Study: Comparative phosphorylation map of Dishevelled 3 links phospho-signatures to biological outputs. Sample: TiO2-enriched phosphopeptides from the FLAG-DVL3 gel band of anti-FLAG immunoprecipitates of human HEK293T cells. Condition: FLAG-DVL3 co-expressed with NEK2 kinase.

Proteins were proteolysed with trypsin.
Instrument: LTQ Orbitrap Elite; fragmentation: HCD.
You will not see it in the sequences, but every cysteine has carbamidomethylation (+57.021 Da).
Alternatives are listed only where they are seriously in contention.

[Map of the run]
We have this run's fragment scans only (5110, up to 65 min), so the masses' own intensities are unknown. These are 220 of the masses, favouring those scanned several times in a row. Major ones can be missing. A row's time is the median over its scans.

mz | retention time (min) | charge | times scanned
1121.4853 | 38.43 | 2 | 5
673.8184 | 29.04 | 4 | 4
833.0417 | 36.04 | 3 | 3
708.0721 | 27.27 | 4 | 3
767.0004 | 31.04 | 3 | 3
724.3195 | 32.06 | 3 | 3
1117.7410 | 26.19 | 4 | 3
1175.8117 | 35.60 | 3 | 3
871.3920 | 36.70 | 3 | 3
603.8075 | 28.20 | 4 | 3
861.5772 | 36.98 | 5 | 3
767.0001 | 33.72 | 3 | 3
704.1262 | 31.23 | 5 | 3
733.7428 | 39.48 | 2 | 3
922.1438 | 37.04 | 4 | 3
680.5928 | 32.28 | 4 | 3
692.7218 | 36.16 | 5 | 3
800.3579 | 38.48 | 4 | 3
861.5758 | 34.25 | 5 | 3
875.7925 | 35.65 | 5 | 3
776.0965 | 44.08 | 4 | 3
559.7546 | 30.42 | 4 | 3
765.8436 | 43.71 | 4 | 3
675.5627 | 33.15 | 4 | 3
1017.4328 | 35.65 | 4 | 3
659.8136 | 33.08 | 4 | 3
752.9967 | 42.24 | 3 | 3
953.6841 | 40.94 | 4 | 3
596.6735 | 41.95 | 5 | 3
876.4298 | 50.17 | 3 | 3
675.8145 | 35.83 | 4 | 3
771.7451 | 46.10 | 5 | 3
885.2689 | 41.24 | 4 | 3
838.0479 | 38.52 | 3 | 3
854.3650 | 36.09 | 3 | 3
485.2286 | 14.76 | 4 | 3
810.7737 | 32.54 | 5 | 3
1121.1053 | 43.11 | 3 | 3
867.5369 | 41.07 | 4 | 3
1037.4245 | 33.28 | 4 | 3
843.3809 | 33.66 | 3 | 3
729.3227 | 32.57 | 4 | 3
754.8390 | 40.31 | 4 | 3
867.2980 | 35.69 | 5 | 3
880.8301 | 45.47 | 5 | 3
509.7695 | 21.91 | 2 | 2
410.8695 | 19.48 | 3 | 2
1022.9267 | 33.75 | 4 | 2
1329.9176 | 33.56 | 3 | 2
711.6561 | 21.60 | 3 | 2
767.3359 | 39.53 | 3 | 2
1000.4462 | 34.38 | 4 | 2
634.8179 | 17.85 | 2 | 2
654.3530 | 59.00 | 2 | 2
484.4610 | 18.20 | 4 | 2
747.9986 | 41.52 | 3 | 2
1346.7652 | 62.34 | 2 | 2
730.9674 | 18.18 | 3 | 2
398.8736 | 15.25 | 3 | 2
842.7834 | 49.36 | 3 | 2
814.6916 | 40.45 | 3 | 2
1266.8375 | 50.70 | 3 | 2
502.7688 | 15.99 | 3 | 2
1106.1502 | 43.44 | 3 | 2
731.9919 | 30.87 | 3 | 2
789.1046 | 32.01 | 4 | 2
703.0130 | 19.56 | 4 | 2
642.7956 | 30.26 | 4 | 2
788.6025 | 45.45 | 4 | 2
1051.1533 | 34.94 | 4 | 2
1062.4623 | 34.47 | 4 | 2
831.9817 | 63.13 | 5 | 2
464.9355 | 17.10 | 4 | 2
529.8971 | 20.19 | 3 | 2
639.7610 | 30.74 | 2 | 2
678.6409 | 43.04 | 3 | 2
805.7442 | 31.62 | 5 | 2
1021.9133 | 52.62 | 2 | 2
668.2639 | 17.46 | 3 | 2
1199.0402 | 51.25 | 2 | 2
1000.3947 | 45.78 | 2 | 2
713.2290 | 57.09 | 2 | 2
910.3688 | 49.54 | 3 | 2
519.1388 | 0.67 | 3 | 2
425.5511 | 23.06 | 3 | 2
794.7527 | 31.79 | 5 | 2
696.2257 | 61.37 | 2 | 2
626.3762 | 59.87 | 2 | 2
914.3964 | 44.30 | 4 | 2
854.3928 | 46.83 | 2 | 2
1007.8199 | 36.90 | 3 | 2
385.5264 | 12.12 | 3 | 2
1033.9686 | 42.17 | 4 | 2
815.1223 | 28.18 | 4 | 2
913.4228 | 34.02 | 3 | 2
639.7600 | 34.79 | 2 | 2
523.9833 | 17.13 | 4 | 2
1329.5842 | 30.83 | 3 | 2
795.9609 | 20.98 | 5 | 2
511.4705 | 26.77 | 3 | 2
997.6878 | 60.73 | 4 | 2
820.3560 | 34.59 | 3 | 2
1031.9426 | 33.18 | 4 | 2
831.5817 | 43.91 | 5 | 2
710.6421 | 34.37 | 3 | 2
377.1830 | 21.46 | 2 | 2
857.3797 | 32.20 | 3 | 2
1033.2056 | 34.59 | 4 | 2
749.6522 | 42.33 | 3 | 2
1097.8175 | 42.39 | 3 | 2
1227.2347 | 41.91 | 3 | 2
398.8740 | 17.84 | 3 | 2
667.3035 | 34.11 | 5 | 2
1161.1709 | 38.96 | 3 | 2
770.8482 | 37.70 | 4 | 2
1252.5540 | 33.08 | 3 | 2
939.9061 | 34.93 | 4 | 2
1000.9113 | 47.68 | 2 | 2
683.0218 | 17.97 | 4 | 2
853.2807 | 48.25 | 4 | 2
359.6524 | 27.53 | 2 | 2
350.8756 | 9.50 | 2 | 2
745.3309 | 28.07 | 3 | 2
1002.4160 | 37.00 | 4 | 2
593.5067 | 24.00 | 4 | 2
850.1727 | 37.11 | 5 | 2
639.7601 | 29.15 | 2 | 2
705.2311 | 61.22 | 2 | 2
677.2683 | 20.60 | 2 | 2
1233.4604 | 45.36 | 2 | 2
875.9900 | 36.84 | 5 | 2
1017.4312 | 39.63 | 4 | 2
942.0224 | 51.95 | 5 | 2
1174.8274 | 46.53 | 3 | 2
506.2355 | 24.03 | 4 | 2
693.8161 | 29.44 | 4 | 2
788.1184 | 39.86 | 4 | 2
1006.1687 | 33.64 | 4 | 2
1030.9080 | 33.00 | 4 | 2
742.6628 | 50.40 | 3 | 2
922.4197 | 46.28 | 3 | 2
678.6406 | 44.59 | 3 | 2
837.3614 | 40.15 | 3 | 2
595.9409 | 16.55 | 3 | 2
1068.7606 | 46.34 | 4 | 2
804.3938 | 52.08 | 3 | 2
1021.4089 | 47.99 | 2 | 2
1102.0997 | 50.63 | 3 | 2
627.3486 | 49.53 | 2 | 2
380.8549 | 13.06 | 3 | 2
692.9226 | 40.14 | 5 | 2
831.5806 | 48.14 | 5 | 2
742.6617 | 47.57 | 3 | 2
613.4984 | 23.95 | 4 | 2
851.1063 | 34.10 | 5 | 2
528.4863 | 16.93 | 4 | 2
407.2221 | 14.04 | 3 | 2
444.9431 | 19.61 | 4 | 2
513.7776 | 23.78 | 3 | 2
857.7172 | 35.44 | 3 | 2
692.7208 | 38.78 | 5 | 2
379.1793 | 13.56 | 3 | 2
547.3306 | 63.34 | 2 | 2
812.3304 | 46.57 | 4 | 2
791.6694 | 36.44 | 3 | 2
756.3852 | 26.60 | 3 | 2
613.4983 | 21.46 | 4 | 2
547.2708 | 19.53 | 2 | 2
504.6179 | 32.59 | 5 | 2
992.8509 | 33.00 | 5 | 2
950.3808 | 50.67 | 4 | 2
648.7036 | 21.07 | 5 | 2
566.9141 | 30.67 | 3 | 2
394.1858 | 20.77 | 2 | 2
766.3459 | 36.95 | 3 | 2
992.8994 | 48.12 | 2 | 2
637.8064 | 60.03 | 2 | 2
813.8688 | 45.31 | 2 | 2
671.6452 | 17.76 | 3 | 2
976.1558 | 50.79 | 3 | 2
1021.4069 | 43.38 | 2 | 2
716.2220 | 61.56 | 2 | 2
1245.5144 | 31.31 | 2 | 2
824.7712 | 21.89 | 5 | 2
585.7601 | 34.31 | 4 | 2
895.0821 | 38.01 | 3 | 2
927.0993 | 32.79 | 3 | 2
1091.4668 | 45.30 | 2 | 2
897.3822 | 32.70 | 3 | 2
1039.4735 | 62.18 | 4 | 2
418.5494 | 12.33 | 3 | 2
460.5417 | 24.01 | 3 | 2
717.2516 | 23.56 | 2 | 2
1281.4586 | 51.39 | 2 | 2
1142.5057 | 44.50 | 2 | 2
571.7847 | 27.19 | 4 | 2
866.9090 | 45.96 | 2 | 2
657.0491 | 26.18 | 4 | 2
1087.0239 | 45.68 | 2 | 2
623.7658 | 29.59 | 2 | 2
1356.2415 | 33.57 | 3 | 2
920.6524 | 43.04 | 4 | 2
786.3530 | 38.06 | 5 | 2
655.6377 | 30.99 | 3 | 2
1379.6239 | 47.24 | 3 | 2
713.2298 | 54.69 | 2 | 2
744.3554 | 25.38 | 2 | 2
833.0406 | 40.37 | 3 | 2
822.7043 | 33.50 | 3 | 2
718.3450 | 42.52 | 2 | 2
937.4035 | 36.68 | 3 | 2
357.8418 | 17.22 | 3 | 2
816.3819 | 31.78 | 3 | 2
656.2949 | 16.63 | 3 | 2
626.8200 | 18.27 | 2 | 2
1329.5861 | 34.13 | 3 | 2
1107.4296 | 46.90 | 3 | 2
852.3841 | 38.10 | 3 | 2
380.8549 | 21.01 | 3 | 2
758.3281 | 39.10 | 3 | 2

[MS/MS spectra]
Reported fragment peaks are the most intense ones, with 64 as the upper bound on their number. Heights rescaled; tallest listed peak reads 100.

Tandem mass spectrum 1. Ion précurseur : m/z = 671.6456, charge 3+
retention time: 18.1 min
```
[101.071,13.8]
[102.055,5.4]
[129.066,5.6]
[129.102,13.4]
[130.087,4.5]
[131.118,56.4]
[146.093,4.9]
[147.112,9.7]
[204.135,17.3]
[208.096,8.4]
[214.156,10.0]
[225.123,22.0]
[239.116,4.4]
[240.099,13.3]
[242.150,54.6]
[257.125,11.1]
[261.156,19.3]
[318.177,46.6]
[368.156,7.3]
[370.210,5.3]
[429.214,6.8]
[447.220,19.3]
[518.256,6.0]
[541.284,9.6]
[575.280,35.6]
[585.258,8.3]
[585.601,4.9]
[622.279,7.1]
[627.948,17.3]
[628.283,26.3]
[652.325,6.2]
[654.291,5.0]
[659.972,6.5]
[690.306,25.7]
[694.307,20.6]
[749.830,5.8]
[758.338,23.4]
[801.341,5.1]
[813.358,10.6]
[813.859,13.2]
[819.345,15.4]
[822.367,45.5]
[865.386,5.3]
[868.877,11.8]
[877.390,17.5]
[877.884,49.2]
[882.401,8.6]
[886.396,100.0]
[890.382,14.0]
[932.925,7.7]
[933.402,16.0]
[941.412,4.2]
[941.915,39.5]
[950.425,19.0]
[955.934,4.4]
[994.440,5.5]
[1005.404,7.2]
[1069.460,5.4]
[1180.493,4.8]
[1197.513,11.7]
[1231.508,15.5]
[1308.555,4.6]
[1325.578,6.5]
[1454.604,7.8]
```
Peak labels: y1 147.112 | y2 204.135 | y3 261.156 | y4 318.177 | y5 447.220 | y6 518.256 | y7 575.280 | y8 690.306 | y9 819.345 | y10 890.382 | y11 1005.404 | y13 1231.508 | y14^2 694.307 | y15^2 758.338 | y16^2 822.367 | y17^2 886.396 | y18^2 950.425 | b2 242.150 | b3 370.210 | y1-H2O 129.102 | y1-NH3 130.087 | y5-H2O 429.214 | y9-H2O 801.341 | y15-NH3^2 749.830 | y16-H2O^2 813.358 | y16-NH3^2 813.859 | y17-H2O^2 877.390 | y17-NH3^2 877.884 | y18-H2O^2 941.412 | y18-NH3^2 941.915 | b2-NH3 225.123 | a2 214.156 | int GA 129.066 | int QQ 257.125 | int QQQR 541.284 | imm Q 101.071 | imm E 102.055
Best candidate: LQQQQRPEDAEDGAEGGGK
Chance of being right: 0.99
From: RNA cytosine C(5)-methyltransferase NSUN2 (NSUN2, Q08J23)

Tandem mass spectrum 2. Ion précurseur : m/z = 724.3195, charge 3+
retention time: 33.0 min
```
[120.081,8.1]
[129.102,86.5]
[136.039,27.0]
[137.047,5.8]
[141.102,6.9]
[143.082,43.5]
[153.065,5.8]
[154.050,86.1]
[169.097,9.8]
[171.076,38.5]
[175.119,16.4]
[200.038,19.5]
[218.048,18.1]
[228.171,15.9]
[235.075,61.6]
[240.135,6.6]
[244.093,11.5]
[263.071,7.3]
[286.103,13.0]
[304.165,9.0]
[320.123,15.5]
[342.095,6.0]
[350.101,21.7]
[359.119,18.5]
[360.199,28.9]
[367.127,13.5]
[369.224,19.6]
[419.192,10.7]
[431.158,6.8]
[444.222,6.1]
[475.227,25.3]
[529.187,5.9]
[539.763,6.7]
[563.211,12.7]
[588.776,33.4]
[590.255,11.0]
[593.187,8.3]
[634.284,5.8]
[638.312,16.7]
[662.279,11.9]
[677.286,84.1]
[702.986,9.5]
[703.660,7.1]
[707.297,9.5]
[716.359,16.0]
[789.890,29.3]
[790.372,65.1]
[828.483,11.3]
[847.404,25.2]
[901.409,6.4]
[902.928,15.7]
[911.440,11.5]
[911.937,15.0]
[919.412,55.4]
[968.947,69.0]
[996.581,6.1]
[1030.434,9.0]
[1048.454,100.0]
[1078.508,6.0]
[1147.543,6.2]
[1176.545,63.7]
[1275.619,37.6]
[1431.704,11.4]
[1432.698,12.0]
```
Peak labels: y1 175.119 | y3 360.199 | y4 475.227 | y5 590.255 | y6 677.286 | y7 790.372 | y8 919.412 | y9 1048.454 | y10 1176.545 | y10^2 588.776 | y11 1275.619 | y11^2 638.312 | y13 1431.704 | y13^2 716.359 | y14^2 789.890 | y15^2 847.404 | y16^2 911.440 | y17^2 968.947 | b2 235.075 | b3 350.101 | b5 593.187 | y8-H2O 901.409 | y16-NH3^2 902.928 | b2-CH4SO 171.076 | b3-CH4SO 286.103 | b5-CH4SO 529.187 | int VK 228.171 | int DQ 244.093 | int M[Oxidation]D 263.071 | int FGV 304.165 | int DFG 320.123 | int DQD 359.119 | int DFGV 419.192 | imm F 120.081 | y16^2 iso1 911.937 | y13 iso1 1432.698
Best candidate: SM[Oxidation]DQDFGVVKEEISDDNAR
Chance of being right: 0.99
From: Segment polarity protein dishevelled homolog DVL-2 (DVL2, O14641)

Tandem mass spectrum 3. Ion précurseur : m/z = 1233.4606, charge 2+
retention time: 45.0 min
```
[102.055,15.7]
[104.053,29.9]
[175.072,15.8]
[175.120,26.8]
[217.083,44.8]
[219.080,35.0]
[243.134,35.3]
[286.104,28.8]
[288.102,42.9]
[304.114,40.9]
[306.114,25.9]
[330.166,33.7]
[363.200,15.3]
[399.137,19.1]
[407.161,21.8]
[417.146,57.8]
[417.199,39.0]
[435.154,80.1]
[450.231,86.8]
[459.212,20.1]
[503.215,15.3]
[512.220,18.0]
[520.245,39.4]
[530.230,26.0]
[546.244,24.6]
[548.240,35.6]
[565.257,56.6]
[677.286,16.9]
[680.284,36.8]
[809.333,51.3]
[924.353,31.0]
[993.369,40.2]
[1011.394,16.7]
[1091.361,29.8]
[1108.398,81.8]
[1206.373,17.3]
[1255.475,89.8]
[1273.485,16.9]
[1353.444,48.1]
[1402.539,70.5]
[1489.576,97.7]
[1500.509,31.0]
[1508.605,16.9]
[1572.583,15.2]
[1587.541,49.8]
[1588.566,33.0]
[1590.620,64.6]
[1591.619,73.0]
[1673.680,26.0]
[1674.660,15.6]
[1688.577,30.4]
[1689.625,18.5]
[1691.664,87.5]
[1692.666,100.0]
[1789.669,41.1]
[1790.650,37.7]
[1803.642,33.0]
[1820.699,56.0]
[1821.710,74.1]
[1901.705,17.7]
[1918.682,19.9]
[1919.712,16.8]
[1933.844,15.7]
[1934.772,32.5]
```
Peak labels: y1 175.120 | y3 363.200 | y4 450.231 | y5 565.257 | y6 680.284 | y7 809.333 | y8 924.353 | y9 1091.361 | y10 1206.373 | y11 1353.444 | y12 1500.509 | y13 1587.541 | y14 1688.577 | y15 1789.669 | y16 1918.682 | b2 219.080 | b3 306.114 | b4 435.154 | b5 548.240 | b6 677.286 | b16 1901.705 | y9-H3PO4 993.369 | y10-H3PO4 1108.398 | y11-H3PO4 1255.475 | y12-H3PO4 1402.539 | y13-H3PO4 1489.576 | y14-H3PO4 1590.620 | y15-H3PO4 1691.664 | y16-H3PO4 1820.699 | b3-H2O 288.102 | b4-H2O 417.146 | b5-H2O 530.230 | a4 407.161 | a5 520.245 | int SS 175.072 | int SE 217.083 | int EL 243.134 | int SSE-H2O 286.104 | int SSE 304.114 | int SEL 330.166 | int SSEL 417.199 | int SELE 459.212 | imm E 102.055 | imm M 104.053 | y14-H3PO4 iso1 1591.619 | y15-H3PO4 iso1 1692.666 | y16-H3PO4 iso1 1821.710
Best candidate: MSSELETTSFFDS[Phospho]DEDDSTSR
Chance of being right: 0.99
From: Segment polarity protein dishevelled homolog DVL-3 (DVL3, Q92997)

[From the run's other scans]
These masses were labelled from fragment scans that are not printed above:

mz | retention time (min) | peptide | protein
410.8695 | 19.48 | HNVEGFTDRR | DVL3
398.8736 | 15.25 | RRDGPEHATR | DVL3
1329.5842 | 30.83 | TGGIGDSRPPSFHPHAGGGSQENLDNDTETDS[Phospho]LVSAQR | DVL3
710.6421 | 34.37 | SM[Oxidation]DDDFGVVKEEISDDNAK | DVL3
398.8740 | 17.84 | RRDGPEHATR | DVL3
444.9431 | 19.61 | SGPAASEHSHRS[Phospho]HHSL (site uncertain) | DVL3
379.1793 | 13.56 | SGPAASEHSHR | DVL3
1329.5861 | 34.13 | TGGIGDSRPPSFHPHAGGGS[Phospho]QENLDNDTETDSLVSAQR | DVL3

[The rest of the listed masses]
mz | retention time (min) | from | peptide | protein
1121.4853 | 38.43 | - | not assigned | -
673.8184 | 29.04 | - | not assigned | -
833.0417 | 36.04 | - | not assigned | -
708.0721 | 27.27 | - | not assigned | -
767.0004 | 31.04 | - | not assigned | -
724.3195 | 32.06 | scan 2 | SM[Oxidation]DQDFGVVKEEISDDNAR | DVL2
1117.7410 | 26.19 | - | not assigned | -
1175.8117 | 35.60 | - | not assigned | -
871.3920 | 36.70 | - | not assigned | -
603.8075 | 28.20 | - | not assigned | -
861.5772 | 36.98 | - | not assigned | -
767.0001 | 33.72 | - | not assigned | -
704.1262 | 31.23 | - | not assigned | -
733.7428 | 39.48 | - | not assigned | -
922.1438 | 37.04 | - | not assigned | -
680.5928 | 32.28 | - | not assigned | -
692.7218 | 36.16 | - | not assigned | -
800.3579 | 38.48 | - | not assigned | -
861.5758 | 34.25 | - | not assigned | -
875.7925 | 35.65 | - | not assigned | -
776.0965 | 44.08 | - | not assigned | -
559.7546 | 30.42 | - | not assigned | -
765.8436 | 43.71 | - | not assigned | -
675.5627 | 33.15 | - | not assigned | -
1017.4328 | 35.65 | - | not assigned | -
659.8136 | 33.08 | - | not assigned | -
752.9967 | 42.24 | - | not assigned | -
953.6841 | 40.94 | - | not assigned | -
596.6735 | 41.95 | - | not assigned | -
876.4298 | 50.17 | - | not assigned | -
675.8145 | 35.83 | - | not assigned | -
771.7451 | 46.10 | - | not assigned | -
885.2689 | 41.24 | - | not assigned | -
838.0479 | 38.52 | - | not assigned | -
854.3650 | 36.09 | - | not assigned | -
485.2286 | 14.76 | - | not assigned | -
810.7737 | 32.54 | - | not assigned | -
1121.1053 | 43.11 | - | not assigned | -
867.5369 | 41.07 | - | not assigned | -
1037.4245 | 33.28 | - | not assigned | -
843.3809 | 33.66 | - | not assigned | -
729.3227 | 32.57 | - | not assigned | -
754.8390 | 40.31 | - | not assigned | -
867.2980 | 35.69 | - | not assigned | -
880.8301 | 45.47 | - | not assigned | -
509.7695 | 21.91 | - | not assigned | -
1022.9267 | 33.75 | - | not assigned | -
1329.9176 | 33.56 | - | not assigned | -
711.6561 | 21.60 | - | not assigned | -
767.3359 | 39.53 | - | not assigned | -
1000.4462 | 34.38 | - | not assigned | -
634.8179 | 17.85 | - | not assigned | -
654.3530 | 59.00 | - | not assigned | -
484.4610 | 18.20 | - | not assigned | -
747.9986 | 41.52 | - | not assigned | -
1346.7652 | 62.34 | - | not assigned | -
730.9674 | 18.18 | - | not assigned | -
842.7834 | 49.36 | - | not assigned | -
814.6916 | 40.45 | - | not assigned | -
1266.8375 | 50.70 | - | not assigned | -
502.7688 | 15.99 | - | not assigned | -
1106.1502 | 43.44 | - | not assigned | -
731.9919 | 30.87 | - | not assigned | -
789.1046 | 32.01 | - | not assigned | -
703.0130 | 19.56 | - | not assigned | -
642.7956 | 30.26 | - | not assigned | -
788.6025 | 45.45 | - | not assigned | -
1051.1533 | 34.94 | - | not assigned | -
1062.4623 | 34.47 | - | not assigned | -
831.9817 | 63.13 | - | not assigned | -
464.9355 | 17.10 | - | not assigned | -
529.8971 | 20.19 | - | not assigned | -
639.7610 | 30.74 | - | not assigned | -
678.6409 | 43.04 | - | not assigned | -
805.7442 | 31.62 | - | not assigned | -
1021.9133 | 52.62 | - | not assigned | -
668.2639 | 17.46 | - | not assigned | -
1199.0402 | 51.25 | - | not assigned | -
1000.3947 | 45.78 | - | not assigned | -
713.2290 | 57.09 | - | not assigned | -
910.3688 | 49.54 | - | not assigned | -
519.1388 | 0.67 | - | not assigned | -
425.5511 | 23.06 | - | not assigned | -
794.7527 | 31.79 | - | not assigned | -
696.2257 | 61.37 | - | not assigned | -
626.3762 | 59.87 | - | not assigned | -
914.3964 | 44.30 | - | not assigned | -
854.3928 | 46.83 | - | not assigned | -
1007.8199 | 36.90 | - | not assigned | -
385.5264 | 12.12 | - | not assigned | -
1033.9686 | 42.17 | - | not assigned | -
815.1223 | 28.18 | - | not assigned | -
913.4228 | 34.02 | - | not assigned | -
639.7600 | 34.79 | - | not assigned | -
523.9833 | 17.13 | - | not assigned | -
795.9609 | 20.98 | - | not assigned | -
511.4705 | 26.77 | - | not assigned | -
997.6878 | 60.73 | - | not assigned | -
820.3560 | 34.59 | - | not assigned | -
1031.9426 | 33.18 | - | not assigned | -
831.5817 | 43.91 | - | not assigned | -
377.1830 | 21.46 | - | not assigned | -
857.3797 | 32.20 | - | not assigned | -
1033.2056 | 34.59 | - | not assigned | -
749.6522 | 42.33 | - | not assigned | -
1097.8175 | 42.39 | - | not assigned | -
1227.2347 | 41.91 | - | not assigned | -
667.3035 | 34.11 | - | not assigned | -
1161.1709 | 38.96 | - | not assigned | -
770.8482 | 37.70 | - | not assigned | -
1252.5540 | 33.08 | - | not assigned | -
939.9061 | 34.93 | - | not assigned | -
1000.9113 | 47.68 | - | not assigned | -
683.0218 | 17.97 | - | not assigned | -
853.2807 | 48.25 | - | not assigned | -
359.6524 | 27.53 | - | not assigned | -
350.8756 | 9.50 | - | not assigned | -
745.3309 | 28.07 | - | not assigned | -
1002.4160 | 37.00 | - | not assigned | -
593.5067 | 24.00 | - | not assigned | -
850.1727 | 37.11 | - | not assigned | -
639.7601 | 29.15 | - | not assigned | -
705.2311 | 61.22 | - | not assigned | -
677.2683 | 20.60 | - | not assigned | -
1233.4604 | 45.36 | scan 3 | MSSELETTSFFDS[Phospho]DEDDSTSR | DVL3
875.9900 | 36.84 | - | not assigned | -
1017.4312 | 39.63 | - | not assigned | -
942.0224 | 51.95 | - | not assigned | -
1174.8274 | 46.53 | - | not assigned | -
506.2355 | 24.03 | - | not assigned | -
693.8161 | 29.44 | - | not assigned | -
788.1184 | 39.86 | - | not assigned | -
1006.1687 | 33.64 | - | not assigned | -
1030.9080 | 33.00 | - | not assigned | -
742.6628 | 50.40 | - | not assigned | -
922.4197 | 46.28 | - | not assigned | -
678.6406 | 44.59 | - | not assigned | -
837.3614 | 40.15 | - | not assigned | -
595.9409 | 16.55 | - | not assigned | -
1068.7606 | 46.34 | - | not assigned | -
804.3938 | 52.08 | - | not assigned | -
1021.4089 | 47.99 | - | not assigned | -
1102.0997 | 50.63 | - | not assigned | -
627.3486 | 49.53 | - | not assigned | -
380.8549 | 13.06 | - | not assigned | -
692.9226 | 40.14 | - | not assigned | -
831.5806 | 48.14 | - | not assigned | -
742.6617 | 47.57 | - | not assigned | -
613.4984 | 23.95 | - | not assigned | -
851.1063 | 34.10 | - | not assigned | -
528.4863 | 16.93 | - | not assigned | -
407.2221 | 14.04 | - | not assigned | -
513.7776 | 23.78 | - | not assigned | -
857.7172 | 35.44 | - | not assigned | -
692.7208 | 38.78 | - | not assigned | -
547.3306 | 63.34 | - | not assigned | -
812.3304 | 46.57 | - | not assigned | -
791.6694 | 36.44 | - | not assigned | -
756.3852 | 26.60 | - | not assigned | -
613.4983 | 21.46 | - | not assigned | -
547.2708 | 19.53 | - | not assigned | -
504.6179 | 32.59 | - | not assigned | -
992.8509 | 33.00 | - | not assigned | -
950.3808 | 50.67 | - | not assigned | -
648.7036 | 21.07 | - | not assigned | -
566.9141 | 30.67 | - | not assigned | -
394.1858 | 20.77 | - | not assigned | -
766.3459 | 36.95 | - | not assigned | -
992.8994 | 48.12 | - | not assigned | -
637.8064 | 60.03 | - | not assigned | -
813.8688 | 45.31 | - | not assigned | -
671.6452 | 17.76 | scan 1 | LQQQQRPEDAEDGAEGGGK | NSUN2
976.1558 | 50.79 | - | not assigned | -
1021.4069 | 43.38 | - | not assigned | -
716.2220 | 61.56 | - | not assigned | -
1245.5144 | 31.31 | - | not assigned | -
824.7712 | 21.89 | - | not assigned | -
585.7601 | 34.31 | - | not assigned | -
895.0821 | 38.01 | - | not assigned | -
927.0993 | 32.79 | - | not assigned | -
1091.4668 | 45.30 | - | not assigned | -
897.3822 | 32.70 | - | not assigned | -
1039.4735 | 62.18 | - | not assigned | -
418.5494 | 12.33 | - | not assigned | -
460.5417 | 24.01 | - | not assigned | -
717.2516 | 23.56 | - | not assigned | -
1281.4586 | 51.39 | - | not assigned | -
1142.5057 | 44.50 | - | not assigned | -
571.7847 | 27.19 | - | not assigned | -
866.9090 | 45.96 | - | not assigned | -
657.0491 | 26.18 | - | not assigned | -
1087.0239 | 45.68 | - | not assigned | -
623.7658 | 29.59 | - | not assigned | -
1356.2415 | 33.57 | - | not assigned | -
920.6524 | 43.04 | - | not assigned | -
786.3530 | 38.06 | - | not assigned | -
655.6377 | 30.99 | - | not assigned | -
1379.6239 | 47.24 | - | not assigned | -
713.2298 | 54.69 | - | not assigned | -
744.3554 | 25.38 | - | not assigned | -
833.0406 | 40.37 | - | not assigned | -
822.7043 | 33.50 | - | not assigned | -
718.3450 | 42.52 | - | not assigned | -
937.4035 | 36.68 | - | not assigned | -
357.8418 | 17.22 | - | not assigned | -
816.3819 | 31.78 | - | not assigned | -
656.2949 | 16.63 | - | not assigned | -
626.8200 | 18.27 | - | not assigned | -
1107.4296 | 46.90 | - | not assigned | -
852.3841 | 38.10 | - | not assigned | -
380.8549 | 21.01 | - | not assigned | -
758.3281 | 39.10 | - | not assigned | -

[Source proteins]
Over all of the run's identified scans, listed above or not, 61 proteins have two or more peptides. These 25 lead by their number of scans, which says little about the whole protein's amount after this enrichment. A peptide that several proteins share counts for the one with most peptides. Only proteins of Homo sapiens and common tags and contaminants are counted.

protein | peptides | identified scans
Segment polarity protein dishevelled homolog DVL-3 (DVL3, Q92997) | 60 | 222
Chymotrypsinogen A (P00766, Bos taurus), a common contaminant | 8 | 8
Heat shock protein HSP 90-beta (HSP90AB1, P08238) (or a close relative) | 6 | 8
N-alpha-acetyltransferase 15, NatA auxiliary subunit (NAA15, Q9BXJ9) | 4 | 8
Keratin, type I cytoskeletal 9 (KRT9, P35527), a common contaminant | 6 | 6
RNA cytosine C(5)-methyltransferase NSUN2 (NSUN2, Q08J23) | 5 | 6
X-ray repair cross-complementing protein 5 (XRCC5, P13010) | 5 | 6
Keratin, type I cytoskeletal 10 (KRT10, P13645), a common contaminant | 5 | 6
Neutral alpha-glucosidase AB (GANAB, Q14697) | 5 | 5
Heterogeneous nuclear ribonucleoprotein U-like protein 1 (HNRNPUL1, Q9BUJ2) | 5 | 5
Serrate RNA effector molecule homolog (SRRT, Q9BXP5) | 5 | 5
Matrin-3 (MATR3, P43243) | 5 | 5
Heterogeneous nuclear ribonucleoprotein U (HNRNPU, Q00839) | 4 | 5
Calnexin (CANX, P27824) | 4 | 5
ATP-citrate synthase (ACLY, P53396) | 4 | 5
DNA replication licensing factor MCM7 (MCM7, P33993) | 4 | 5
Probable ATP-dependent RNA helicase DDX23 (DDX23, Q9BUQ8) | 3 | 5
26S proteasome non-ATPase regulatory subunit 2 (PSMD2, Q13200) | 3 | 5
La-related protein 4 (LARP4, Q71RC2) | 2 | 5
LIM domain and actin-binding protein 1 (LIMA1, Q9UHB6) | 4 | 4
DNA replication licensing factor MCM3 (MCM3, P25205) | 4 | 4
Pre-mRNA-processing factor 6 (PRPF6, O94906) | 4 | 4
Keratin, type II cytoskeletal 1 (KRT1, P04264), a common contaminant | 4 | 4
Trypsin (P00761, Sus scrofa), a common contaminant | 4 | 4
Nucleolar RNA helicase 2 (DDX21, Q9NR30) | 2 | 4